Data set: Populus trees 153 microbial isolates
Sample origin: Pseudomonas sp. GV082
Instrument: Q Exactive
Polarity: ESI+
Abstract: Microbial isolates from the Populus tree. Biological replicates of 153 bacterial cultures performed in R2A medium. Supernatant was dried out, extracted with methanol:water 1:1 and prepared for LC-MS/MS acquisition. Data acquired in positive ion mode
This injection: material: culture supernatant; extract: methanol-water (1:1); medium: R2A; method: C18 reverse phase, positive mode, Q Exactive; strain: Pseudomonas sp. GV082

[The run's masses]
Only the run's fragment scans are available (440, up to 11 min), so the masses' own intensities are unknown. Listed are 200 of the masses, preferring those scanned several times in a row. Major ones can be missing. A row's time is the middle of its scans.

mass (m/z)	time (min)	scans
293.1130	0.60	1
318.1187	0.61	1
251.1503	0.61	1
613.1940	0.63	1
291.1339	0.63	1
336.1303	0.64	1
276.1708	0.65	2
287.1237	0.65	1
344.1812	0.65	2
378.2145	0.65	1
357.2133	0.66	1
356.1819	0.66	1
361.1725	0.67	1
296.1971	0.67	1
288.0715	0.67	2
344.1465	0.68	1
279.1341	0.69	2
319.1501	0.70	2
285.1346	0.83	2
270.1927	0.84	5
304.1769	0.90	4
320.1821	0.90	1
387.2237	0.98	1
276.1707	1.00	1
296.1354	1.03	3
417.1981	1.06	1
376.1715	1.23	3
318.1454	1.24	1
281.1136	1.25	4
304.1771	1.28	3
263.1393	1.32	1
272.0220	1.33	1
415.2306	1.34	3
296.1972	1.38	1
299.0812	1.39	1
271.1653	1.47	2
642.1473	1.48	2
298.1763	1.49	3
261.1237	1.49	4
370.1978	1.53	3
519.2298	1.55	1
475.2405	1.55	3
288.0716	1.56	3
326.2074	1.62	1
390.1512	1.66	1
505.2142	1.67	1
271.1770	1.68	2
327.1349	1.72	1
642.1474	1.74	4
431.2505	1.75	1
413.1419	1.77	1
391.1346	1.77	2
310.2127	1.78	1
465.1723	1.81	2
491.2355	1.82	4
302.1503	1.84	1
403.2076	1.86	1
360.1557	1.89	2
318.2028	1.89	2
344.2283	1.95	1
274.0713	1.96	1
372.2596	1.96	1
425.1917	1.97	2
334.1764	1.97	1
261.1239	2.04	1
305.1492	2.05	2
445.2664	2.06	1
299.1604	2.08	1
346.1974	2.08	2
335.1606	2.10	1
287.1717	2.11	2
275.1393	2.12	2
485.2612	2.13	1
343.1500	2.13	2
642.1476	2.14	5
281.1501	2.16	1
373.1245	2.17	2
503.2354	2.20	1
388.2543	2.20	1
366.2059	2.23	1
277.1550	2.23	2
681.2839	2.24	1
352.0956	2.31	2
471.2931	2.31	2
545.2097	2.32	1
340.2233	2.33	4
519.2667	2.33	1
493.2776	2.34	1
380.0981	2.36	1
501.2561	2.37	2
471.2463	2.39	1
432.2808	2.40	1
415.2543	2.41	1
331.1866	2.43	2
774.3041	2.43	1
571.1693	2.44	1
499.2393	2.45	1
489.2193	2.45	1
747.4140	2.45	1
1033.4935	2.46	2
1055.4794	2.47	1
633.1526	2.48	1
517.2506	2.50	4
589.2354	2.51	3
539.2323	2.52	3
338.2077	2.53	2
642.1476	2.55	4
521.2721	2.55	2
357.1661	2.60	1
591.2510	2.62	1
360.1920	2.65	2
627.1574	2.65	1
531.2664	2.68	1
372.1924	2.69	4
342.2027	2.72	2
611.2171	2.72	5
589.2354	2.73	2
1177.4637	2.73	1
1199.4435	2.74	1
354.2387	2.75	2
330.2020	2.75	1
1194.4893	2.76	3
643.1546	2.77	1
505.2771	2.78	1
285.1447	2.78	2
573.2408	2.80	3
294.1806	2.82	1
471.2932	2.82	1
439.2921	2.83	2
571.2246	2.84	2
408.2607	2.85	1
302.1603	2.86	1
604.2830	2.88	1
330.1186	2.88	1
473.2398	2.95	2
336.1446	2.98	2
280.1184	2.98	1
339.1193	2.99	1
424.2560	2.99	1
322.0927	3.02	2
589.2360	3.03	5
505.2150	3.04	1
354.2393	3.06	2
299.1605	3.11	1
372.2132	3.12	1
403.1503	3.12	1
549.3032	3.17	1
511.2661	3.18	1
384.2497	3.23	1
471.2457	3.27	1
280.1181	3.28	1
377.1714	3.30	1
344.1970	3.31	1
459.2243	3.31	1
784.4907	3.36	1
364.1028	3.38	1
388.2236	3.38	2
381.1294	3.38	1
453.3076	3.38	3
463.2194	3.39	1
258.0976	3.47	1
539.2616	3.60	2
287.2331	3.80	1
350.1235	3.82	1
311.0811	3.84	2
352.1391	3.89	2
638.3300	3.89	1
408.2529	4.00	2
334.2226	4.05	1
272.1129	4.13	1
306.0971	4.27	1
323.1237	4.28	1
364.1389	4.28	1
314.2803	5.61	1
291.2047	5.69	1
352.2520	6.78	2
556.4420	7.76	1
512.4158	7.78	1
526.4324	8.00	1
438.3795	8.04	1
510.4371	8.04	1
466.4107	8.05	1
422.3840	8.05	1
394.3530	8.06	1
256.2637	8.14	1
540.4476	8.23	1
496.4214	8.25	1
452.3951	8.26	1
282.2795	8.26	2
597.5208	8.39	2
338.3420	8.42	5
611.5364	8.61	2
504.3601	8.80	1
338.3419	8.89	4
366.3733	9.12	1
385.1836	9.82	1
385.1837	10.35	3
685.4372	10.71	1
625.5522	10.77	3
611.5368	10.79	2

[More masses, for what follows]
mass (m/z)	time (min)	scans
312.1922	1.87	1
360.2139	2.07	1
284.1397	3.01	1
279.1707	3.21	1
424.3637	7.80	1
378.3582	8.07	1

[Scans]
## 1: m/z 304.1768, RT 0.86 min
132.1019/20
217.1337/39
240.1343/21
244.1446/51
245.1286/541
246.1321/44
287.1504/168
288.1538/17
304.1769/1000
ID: Tentatively N=C(N)NCCCC1NC(=O)C(Cc2ccccc2)NC1=O or a related isomer (C15H21N5O2, [M+H]+). Class: Carboxylic acids and derivatives.
Peaks: 304.1769: C15H22N5O2+ (precursor); 287.1504: C15H19N4O2+ (loss of NH3); 245.1286: C14H17N2O2+ (loss of CH5N3); 244.1446: C14H18N3O+ (loss of CH4N2O); 217.1337: C13H17N2O+ (loss of C2H5N3O)

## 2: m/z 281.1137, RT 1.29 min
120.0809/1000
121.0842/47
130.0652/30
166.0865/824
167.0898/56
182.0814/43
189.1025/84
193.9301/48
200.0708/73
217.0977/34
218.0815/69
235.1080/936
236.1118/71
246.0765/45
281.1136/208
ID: Level 3: C13H16N2O5 | [M+H]+ | Asp-Phe or isomer | NC(CC(=O)O)C(O)=NC(Cc1ccccc1)C(=O)O. Class: Organic acids and derivatives > Carboxylic acids and derivatives.
Peaks: 281.1136: C13H17N2O5+ (precursor); 246.0765: C13H12NO4+ (loss of H2O + NH3); 235.1080: C12H15N2O3+ (loss of CH2O2); 217.0977: C12H13N2O2+ (loss of CH2O2 + H2O); 200.0708: C12H10NO2+; 166.0865: C9H12NO2+; 130.0652: C9H8N+; 120.0809: C8H10N+

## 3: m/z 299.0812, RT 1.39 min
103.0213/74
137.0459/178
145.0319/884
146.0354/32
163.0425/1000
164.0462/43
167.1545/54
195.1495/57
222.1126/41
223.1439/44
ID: Tentatively 5'-Methylthioinosine, CSCC1OC(n2cnc3c(=O)[nH]cnc32)C(O)C1O or a related isomer (C11H14N4O4S, [M+H]+).
Peaks: 163.0425: C6H11O3S+; 145.0319: C6H9O2S+; 137.0459: C5H5N4O+; 103.0213: C4H7OS+
Candidates for C11H14N4O4S [M+H]+, with the chance of each: 5'-Methylthioinosine, CSCC1OC(n2cnc3c(=O)[nH]cnc32)C(O)C1O: 0.26; CSC1OC(Cn2cnc3c(=O)[nH]cnc32)C(O)C1O: 0.04; CSC1C(O)C(CO)OC1n1cnc2c(=O)[nH]cnc21: 0.03; none of these: 0.67

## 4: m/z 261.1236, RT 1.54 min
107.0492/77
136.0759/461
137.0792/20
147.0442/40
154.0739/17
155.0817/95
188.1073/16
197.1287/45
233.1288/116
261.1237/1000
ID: Formula C14H16N2O3, ion [M+H]+. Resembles cyclo(tyrosyl-prolyl) (O=C1C(Cc2ccc(O)cc2)N=C(O)C2CCCN12) but not peak for peak; possibly an isomer. Compound class: Organic acids and derivatives / Carboxylic acids and derivatives.
Peaks: 261.1237: C14H17N2O3+ (precursor); 233.1288: C13H17N2O2+ (loss of CO); 188.1073: C12H14NO+ (loss of C2H3NO2); 155.0817: C7H11N2O2+; 147.0442: C9H7O2+; 136.0759: C8H10NO+; 107.0492: C7H7O+

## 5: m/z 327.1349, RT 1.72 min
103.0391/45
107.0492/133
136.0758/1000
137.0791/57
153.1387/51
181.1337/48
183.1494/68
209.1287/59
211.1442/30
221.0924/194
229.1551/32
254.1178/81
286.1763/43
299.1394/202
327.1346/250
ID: Tentatively O=C1NC(Cc2ccc(O)cc2)C(=O)NC1Cc1ccc(O)cc1 or a related isomer (C18H18N2O4, [M+H]+).
Peaks: 327.1346: C18H19N2O4+ (precursor); 299.1394: C17H19N2O3+ (loss of CO); 254.1178: C16H16NO2+ (loss of C2H3NO2); 221.0924: C11H13N2O3+; 136.0758: C8H10NO+; 107.0492: C7H7O+; 103.0391: C4H7O3+

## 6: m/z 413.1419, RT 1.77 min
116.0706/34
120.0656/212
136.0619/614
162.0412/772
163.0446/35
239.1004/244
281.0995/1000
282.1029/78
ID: Tentative: N6-Threonylcarbamoyladenosine (C15H20N6O8, [M+H]+), CC(O)C(NC(=O)Nc1ncnc2c1ncn2C1OC(CO)C(O)C1O)C(=O)O, or a close isomer. (Nucleosides, nucleotides, and analogues > Purine nucleosides).
Peaks: 281.0995: C10H13N6O4+; 162.0412: C6H4N5O+; 136.0619: C5H6N5+; 120.0656: C4H10NO3+

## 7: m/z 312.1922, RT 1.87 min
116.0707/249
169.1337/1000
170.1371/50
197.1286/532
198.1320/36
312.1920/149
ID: Tentatively Pro-Val-Pro, CC(C)C(NC(=O)C1CCCN1)C(=O)N1CCCC1C(=O)O or a related isomer (C15H25N3O4, [M+H]+). Class: Carboxylic acids and derivatives.
Peaks: 312.1920: C15H26N3O4+ (precursor); 197.1286: C10H17N2O2+; 169.1337: C9H17N2O+; 116.0707: C5H10NO2+
Candidates for C15H25N3O4 [M+H]+, with the chance of each: Pro-Val-Pro, CC(C)C(NC(=O)C1CCCN1)C(=O)N1CCCC1C(=O)O: 0.30; Val-pro-pro, CC(C)C(N)C(=O)N1CCCC1C(=O)N1CCCC1C(=O)O: 0.11; none of these: 0.59

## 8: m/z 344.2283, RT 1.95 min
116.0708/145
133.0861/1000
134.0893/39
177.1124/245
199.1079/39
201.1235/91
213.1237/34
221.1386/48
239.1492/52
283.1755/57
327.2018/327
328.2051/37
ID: [M+NH4]+ of C14H30O8, probably heptaethylene glycol, OCCOCCOCCOCCOCCOCCOCCO. Class: Organooxygen compounds.
Peaks: 327.2018: C14H31O8+ (loss of NH3); 283.1755: C12H27O7+ (loss of C2H7NO); 239.1492: C10H23O6+; 177.1124: C8H17O4+; 133.0861: C6H13O3+
Candidates for C14H30O8 [M+NH4]+, with the chance of each: heptaethylene glycol, OCCOCCOCCOCCOCCOCCOCCO: 0.80; none of these: 0.20

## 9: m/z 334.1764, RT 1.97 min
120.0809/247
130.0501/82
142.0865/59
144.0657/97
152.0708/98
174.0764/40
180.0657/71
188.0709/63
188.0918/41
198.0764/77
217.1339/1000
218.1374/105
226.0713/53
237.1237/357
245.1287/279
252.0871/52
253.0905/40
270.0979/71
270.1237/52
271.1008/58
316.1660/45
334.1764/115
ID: Tentatively Pro-Phe-Ala, CC(NC(=O)C(Cc1ccccc1)NC(=O)C1CCCN1)C(=O)O or a related isomer (C17H23N3O4, [M+H]+).
Peaks: 334.1764: C17H24N3O4+ (precursor); 316.1660: C17H22N3O3+ (loss of H2O); 270.1237: C15H16N3O2+; 245.1287: C14H17N2O2+ (loss of C3H7NO2); 237.1237: C12H17N2O3+ (loss of C5H7NO); 217.1339: C13H17N2O+; 198.0764: C9H12NO4+; 188.0918: C8H14NO4+; 188.0709: C11H10NO2+; 180.0657: C9H10NO3+; 174.0764: C7H12NO4+; 152.0708: C8H10NO2+; 144.0657: C6H10NO3+; 142.0865: C7H12NO2+; 130.0501: C5H8NO3+; 120.0809: C8H10N+
Candidates for C17H23N3O4 [M+H]+, with the chance of each: Pro-Phe-Ala, CC(NC(=O)C(Cc1ccccc1)NC(=O)C1CCCN1)C(=O)O: 0.23; none of these: 0.77

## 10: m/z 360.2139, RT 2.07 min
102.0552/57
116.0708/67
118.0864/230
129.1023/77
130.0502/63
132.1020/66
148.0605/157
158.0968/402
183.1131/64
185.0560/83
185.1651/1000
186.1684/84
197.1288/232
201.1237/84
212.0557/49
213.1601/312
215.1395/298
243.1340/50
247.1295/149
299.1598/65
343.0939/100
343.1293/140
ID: Tentatively Ile-Val-Glu, CCC(C)C(N)C(=O)NC(C(=O)NC(CCC(=O)O)C(=O)O)C(C)C or a related isomer (C16H29N3O6, [M+H]+).
Peaks: 299.1598: C14H23N2O5+ (loss of C2H7NO); 247.1295: C10H19N2O5+; 243.1340: C11H19N2O4+; 215.1395: C10H19N2O3+; 213.1601: C11H21N2O2+; 201.1237: C9H17N2O3+; 197.1288: C10H17N2O2+; 185.1651: C10H21N2O+; 185.0560: C7H9N2O4+; 183.1131: C9H15N2O2+; 158.0968: C11H12N+; 148.0605: C5H10NO4+; 132.1020: C6H14NO2+; 130.0502: C5H8NO3+; 129.1023: C6H13N2O+; 118.0864: C5H12NO2+; 116.0708: C5H10NO2+; 102.0552: C4H8NO2+

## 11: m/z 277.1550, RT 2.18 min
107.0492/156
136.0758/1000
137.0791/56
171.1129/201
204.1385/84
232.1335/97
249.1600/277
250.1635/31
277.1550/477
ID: C15H20N2O3, [M+H]+: Cyclo(Tyr-Leu) or an isomer (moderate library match). O=C1NC(Cc2ccc(O)cc2)C(=O)NC1CC(C)C. Class: Organic acids and derivatives / Carboxylic acids and derivatives.
Peaks: 277.1550: C15H21N2O3+ (precursor); 249.1600: C14H21N2O2+ (loss of CO); 232.1335: C14H18NO2+ (loss of CH3NO); 171.1129: C8H15N2O2+; 136.0758: C8H10NO+; 107.0492: C7H7O+

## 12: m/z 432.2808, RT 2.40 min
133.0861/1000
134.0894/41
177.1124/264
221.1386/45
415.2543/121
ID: C18H38O10, seen as [M+NH4]+; assigned to Nonaethylene glycol, OCCOCCOCCOCCOCCOCCOCCOCCOCCO. Class: Organooxygen compounds.
Peaks: 415.2543: C18H39O10+ (loss of NH3); 221.1386: C10H21O5+; 177.1124: C8H17O4+; 133.0861: C6H13O3+
Candidates for C18H38O10 [M+NH4]+, with the chance of each: Nonaethylene glycol, OCCOCCOCCOCCOCCOCCOCCOCCOCCO: 0.92; none of these: 0.08

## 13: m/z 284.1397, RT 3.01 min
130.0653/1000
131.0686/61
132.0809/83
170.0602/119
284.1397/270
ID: C16H17N3O2, seen as [M+H]+. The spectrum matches cyclo(L-Trp-L-Pro), O=C1NC(Cc2c[nH]c3ccccc23)C(=O)N2CCCC12 (MSI level 2). Class: Organic acids and derivatives > Carboxylic acids and derivatives.
Peaks: 284.1397: C16H18N3O2+ (precursor); 170.0602: C11H8NO+; 132.0809: C9H10N+; 130.0653: C9H8N+ indolylmethyl (quinolinium)

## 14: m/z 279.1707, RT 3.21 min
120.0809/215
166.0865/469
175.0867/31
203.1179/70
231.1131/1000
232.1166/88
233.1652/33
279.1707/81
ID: Tentatively H-Leu-Phe-OH, CC(C)CC(N)C(=O)NC(Cc1ccccc1)C(=O)O or a related isomer (C15H22N2O3, [M+H]+). Class: Carboxylic acids and derivatives.
Peaks: 279.1707: C15H23N2O3+ (precursor); 231.1131: C13H15N2O2+; 203.1179: C12H15N2O+ (loss of C3H8O2); 166.0865: C9H12NO2+; 120.0809: C8H10N+

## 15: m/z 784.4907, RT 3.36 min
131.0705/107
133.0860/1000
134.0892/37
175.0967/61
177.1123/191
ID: Tentatively HO-PEG17-OH, OCCOCCOCCOCCOCCOCCOCCOCCOCCOCCOCCOCCOCCOCCOCCOCCOCCO (C34H70O18, [M+NH4]+). Class: Organooxygen compounds.
Peaks: 177.1123: C8H17O4+; 175.0967: C8H15O4+; 133.0860: C6H13O3+; 131.0705: C6H11O3+
Candidates for C34H70O18 [M+NH4]+, with the chance of each: HO-PEG17-OH, OCCOCCOCCOCCOCCOCCOCCOCCOCCOCCOCCOCCOCCOCCOCCOCCOCCO: 0.57; none of these: 0.43

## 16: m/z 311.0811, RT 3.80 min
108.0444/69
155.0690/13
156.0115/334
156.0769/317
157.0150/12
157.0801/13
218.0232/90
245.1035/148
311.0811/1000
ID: Putatively Sulfadimethoxine (C12H14N4O4S, [M+H]+): c1cc(N)ccc1S(=O)(=O)Nc1cc(OC)nc(OC)n1. Class: Benzene and substituted derivatives.
Peaks: 311.0811: C12H15N4O4S+ (precursor); 245.1035: C12H13N4O2+ (loss of H2O2S); 218.0232: C6H8N3O4S+ (loss of C6H7N); 156.0769: C6H10N3O2+; 156.0115: C6H6NO2S+; 108.0444: C6H6NO+

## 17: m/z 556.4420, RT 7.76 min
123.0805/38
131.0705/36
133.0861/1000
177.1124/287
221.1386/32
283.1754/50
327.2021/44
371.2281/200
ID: Tentatively Octaethylene glycol monododecyl ether, CCCCCCCCCCCCOCCOCCOCCOCCOCCOCCOCCOCCO or a related isomer (C28H58O9, [M+NH4]+). Class: Organooxygen compounds.
Peaks: 371.2281: C16H35O9+; 327.2021: C14H31O8+; 283.1754: C12H27O7+; 177.1124: C8H17O4+; 133.0861: C6H13O3+

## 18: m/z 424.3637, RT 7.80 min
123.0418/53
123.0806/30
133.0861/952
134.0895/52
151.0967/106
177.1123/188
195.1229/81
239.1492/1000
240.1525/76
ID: [M+NH4]+ of C22H46O6; probably Laureth-5, CCCCCCCCCCCCOCCOCCOCCOCCOCCO or a near isomer. Class: Organooxygen compounds.
Peaks: 239.1492: C10H23O6+; 195.1229: C8H19O5+; 151.0967: C6H15O4+
Candidates for C22H46O6 [M+NH4]+, with the chance of each: Laureth-5, CCCCCCCCCCCCOCCOCCOCCOCCOCCO: 0.44; CCCCCCCCCCC(C)OCCOCCOCCOCCOCCO: 0.17; CCCCCCCCCC(CC)OCCOCCOCCOCCOCCO: 0.04; CCCCCCCC(CCCC)OCCOCCOCCOCCOCCO: 0.03; none of these: 0.32

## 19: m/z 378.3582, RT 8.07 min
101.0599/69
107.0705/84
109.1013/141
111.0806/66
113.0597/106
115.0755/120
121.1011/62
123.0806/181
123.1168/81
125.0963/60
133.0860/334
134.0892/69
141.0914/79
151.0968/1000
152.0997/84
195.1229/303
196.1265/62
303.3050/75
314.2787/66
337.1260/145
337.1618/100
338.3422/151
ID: Tentatively 2-[2-(2-pentadecoxyethoxy)ethoxy]ethanol, CCCCCCCCCCCCCCCOCCOCCOCCO or a related isomer (C21H44O4, [M+NH4]+).
Peaks: 151.0968: C6H15O4+; 141.0914: C8H13O2+; 125.0963: C8H13O+; 123.1168: C9H15+; 123.0806: C8H11O+; 121.1011: C9H13+; 115.0755: C6H11O2+; 113.0597: C6H9O2+; 111.0806: C7H11O+; 109.1013: C8H13+; 107.0705: C4H11O3+; 101.0599: C5H9O2+

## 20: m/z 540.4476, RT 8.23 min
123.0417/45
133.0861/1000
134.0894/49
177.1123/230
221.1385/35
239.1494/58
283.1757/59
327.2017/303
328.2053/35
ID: Tentatively CCCCCCCCCCCCCCOCCOCCOCCOCCOCCOCCOCCO or a related isomer (C28H58O8, [M+NH4]+). Class: Organooxygen compounds.
Peaks: 327.2017: C14H31O8+; 283.1757: C12H27O7+; 239.1494: C10H23O6+

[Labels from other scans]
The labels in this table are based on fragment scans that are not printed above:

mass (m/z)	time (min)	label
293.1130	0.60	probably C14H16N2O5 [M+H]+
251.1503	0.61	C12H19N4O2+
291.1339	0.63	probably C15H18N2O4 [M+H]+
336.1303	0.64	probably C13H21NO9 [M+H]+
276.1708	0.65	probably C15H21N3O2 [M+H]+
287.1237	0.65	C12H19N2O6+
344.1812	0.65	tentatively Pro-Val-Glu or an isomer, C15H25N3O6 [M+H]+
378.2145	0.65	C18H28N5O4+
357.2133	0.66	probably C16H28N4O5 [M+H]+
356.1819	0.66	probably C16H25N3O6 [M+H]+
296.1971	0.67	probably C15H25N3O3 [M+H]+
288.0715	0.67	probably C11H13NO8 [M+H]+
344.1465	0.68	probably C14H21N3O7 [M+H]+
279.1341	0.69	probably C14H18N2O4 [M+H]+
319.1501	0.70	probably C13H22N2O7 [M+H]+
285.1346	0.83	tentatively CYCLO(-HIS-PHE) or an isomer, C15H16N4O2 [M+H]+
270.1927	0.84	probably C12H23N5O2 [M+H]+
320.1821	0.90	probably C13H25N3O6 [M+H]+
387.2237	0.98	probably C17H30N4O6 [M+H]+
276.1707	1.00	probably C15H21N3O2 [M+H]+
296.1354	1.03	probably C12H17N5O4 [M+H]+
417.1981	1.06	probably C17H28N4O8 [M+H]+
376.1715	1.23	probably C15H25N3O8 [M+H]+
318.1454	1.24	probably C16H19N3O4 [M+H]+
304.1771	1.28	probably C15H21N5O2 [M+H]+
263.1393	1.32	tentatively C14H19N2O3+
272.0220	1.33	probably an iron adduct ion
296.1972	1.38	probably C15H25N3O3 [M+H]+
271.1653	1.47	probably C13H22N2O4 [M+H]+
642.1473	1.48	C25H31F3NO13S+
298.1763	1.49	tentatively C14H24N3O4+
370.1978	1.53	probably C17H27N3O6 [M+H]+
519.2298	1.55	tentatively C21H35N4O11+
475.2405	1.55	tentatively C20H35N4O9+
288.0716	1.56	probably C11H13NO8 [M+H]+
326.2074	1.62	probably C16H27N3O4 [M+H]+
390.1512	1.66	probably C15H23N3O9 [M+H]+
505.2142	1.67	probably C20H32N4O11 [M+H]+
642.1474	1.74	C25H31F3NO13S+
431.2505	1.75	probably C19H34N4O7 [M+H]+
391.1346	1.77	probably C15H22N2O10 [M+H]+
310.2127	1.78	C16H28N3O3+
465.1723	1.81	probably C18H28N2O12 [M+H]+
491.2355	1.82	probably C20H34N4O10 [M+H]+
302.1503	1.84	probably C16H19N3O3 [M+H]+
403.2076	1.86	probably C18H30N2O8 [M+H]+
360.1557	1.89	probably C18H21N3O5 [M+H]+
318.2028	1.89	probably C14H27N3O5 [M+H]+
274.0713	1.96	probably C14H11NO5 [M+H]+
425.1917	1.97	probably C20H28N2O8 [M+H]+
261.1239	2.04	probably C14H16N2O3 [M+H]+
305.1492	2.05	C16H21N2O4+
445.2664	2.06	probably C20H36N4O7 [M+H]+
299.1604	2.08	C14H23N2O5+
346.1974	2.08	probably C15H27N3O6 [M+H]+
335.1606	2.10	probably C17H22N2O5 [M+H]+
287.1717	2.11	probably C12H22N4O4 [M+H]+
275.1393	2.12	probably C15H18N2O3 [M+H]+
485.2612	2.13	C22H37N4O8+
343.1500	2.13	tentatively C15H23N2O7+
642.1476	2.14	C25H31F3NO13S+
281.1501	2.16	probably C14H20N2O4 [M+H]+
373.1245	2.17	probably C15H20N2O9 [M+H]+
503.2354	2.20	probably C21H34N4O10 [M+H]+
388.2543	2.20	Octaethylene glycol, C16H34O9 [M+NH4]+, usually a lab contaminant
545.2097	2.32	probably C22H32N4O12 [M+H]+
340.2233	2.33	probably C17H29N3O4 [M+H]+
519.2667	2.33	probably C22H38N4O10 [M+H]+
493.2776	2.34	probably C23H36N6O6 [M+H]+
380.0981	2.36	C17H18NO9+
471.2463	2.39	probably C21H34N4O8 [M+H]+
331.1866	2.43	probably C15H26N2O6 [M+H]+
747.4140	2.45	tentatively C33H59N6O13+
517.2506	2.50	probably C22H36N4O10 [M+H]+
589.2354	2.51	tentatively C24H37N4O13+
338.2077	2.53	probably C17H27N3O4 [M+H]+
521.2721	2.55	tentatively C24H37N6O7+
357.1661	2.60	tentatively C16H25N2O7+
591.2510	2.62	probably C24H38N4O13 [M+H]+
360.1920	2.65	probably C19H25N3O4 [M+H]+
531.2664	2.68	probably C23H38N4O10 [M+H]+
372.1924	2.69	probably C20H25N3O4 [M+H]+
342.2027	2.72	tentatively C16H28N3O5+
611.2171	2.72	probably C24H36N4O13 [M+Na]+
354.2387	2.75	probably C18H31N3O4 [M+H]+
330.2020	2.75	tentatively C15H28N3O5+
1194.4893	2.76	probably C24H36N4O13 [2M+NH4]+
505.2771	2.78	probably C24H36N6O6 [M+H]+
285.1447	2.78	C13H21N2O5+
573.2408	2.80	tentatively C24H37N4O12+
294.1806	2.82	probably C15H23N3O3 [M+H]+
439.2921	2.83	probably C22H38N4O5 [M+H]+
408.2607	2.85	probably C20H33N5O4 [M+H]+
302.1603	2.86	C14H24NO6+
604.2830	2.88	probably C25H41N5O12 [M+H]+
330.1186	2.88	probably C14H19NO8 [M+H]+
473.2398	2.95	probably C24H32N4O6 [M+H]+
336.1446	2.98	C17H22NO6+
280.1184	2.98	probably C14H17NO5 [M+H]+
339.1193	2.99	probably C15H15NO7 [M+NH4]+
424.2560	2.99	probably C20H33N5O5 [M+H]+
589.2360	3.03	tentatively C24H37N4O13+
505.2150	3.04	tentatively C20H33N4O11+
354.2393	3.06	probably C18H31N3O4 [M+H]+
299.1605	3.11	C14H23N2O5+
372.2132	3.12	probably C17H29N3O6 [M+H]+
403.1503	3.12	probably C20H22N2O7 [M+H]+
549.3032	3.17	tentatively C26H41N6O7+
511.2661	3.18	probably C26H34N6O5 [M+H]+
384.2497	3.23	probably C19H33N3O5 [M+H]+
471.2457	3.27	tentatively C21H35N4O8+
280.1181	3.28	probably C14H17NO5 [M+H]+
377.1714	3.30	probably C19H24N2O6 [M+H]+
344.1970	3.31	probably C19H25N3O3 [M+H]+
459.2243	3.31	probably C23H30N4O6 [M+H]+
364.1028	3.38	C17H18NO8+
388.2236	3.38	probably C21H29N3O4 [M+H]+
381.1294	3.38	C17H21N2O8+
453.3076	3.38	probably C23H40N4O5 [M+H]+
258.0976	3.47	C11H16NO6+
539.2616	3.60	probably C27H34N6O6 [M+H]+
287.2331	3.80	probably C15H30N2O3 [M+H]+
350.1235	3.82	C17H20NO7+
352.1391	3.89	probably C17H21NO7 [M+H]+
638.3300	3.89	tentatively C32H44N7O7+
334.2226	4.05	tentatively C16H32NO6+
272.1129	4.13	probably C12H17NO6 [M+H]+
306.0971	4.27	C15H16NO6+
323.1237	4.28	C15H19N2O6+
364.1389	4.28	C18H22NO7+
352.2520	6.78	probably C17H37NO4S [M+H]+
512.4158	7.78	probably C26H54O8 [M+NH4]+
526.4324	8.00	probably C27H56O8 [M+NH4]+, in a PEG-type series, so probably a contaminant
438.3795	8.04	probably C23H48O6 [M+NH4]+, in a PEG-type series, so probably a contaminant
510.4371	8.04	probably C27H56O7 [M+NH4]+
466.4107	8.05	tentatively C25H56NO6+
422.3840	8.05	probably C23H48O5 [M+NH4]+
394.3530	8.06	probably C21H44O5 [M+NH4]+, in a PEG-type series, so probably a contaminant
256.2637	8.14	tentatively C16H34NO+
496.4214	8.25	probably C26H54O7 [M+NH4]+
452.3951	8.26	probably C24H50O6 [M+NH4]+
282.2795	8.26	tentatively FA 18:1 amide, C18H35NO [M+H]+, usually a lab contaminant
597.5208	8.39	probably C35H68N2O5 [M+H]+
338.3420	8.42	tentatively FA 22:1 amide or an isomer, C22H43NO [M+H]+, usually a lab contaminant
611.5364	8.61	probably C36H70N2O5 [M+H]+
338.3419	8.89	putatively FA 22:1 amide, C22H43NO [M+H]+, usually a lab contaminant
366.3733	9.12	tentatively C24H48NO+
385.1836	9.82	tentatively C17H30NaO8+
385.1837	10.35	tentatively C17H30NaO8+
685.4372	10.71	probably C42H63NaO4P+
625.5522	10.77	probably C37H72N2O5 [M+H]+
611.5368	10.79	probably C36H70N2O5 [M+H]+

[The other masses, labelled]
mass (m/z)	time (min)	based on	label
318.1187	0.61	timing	probably [M+H-H2O]+ of the molecule that gives 336.1303 (C13H21NO9)
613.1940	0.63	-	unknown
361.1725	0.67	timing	probably [M+NH4]+ of the molecule that gives 344.1465 (C14H21N3O7)
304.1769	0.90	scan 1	tentatively N=C(N)NCCCC1NC(=O)C(Cc2ccccc2)NC1=O or an isomer, C15H21N5O2 [M+H]+
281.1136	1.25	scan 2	tentatively Asp-Phe or an isomer, C13H16N2O5 [M+H]+
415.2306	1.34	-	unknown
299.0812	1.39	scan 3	tentatively 5'-Methylthioinosine or an isomer, C11H14N4O4S [M+H]+
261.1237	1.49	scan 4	tentatively cyclo(tyrosyl-prolyl) or an isomer, C14H16N2O3 [M+H]+
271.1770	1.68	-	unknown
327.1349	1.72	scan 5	tentatively O=C1NC(Cc2ccc(O)cc2)C(=O)NC1Cc1ccc(O)cc1 or an isomer, C18H18N2O4 [M+H]+
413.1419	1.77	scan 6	tentatively N6-Threonylcarbamoyladenosine or an isomer, C15H20N6O8 [M+H]+
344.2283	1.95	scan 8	likely heptaethylene glycol, C14H30O8 [M+NH4]+, usually a lab contaminant
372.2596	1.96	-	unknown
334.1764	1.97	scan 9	tentatively Pro-Phe-Ala or an isomer, C17H23N3O4 [M+H]+
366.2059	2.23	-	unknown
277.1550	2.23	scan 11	tentatively Cyclo(Tyr-Leu) or an isomer, C15H20N2O3 [M+H]+
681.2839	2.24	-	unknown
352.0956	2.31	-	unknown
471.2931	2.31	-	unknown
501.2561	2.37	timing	probably [M+H-H2O]+ of the molecule that gives 519.2667 (C22H38N4O10)
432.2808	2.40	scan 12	Nonaethylene glycol, C18H38O10 [M+NH4]+, usually a lab contaminant
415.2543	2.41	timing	probably [M+H]+ of the molecule that gives 432.2808 (Nonaethylene glycol), usually a lab contaminant
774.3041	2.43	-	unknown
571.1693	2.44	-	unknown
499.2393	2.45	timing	probably [M+H-H2O]+ of the molecule that gives 517.2506 (C22H36N4O10)
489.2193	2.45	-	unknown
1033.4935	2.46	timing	probably [2M+H]+ of the molecule that gives 517.2506 (C22H36N4O10)
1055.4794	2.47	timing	probably [2M+Na]+ of the molecule that gives 517.2506 (C22H36N4O10)
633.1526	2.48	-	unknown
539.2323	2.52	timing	probably [M+Na]+ of the molecule that gives 517.2506 (C22H36N4O10)
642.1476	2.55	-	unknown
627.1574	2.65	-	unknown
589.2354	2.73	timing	probably [M+H]+ of the molecule that gives 611.2171 (C24H36N4O13)
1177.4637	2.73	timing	probably [2M+H]+ of the molecule that gives 611.2171 (C24H36N4O13)
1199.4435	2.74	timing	probably [2M+Na]+ of the molecule that gives 611.2171 (C24H36N4O13)
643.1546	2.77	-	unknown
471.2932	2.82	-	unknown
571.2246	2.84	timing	probably [M+H-H2O]+ of the molecule that gives 1194.4893 (C24H36N4O13)
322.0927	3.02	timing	probably [M+H]+ of the molecule that gives 339.1193 (C15H15NO7)
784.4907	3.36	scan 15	tentatively HO-PEG17-OH, C34H70O18 [M+NH4]+, usually a lab contaminant
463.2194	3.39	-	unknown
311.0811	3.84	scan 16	putatively Sulfadimethoxine, C12H14N4O4S [M+H]+, often an added standard
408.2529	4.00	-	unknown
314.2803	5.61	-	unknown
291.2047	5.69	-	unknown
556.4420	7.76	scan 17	tentatively Octaethylene glycol monododecyl ether or an isomer, C28H58O9 [M+NH4]+, usually a lab contaminant
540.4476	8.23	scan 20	tentatively CCCCCCCCCCCCCCOCCOCCOCCOCCOCCOCCOCCO or an isomer, C28H58O8 [M+NH4]+, usually a lab contaminant
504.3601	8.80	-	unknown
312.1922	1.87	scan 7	tentatively Pro-Val-Pro or an isomer, C15H25N3O4 [M+H]+
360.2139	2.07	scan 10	tentatively Ile-Val-Glu or an isomer, C16H29N3O6 [M+H]+
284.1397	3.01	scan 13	putatively cyclo(L-Trp-L-Pro), C16H17N3O2 [M+H]+
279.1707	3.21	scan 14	tentatively H-Leu-Phe-OH or an isomer, C15H22N2O3 [M+H]+
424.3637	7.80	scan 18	likely Laureth-5 or an isomer, C22H46O6 [M+NH4]+, usually a lab contaminant
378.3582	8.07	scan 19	tentatively 2-[2-(2-pentadecoxyethoxy)ethoxy]ethanol or an isomer, C21H44O4 [M+NH4]+, usually a lab contaminant

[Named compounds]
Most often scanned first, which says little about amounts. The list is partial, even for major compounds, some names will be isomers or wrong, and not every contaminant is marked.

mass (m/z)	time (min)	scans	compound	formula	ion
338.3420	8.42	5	tentatively FA 22:1 amide or an isomer, usually a lab contaminant	C22H43NO	[M+H]+
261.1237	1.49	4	tentatively cyclo(tyrosyl-prolyl) or an isomer	C14H16N2O3	[M+H]+
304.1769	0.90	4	tentatively N=C(N)NCCCC1NC(=O)C(Cc2ccccc2)NC1=O or an isomer	C15H21N5O2	[M+H]+
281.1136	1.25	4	tentatively Asp-Phe or an isomer	C13H16N2O5	[M+H]+
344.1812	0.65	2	tentatively Pro-Val-Glu or an isomer	C15H25N3O6	[M+H]+
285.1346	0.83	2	tentatively CYCLO(-HIS-PHE) or an isomer	C15H16N4O2	[M+H]+
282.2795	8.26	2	tentatively FA 18:1 amide, usually a lab contaminant	C18H35NO	[M+H]+
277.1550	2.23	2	tentatively Cyclo(Tyr-Leu) or an isomer	C15H20N2O3	[M+H]+
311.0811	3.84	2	putatively Sulfadimethoxine, often an added standard	C12H14N4O4S	[M+H]+
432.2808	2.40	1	Nonaethylene glycol, usually a lab contaminant	C18H38O10	[M+NH4]+
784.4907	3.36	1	tentatively HO-PEG17-OH, usually a lab contaminant	C34H70O18	[M+NH4]+
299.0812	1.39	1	tentatively 5'-Methylthioinosine or an isomer	C11H14N4O4S	[M+H]+
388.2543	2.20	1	Octaethylene glycol, usually a lab contaminant	C16H34O9	[M+NH4]+
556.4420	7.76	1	tentatively Octaethylene glycol monododecyl ether or an isomer, usually a lab contaminant	C28H58O9	[M+NH4]+
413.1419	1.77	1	tentatively N6-Threonylcarbamoyladenosine or an isomer	C15H20N6O8	[M+H]+
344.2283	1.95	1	likely heptaethylene glycol, usually a lab contaminant	C14H30O8	[M+NH4]+
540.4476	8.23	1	tentatively CCCCCCCCCCCCCCOCCOCCOCCOCCOCCOCCOCCO or an isomer, usually a lab contaminant	C28H58O8	[M+NH4]+
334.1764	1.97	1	tentatively Pro-Phe-Ala or an isomer	C17H23N3O4	[M+H]+
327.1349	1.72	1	tentatively O=C1NC(Cc2ccc(O)cc2)C(=O)NC1Cc1ccc(O)cc1 or an isomer	C18H18N2O4	[M+H]+
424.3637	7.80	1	likely Laureth-5 or an isomer, usually a lab contaminant	C22H46O6	[M+NH4]+
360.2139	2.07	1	tentatively Ile-Val-Glu or an isomer	C16H29N3O6	[M+H]+
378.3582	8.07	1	tentatively 2-[2-(2-pentadecoxyethoxy)ethoxy]ethanol or an isomer, usually a lab contaminant	C21H44O4	[M+NH4]+
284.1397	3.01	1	putatively cyclo(L-Trp-L-Pro)	C16H17N3O2	[M+H]+
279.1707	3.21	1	tentatively H-Leu-Phe-OH or an isomer	C15H22N2O3	[M+H]+
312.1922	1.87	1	tentatively Pro-Val-Pro or an isomer	C15H25N3O4	[M+H]+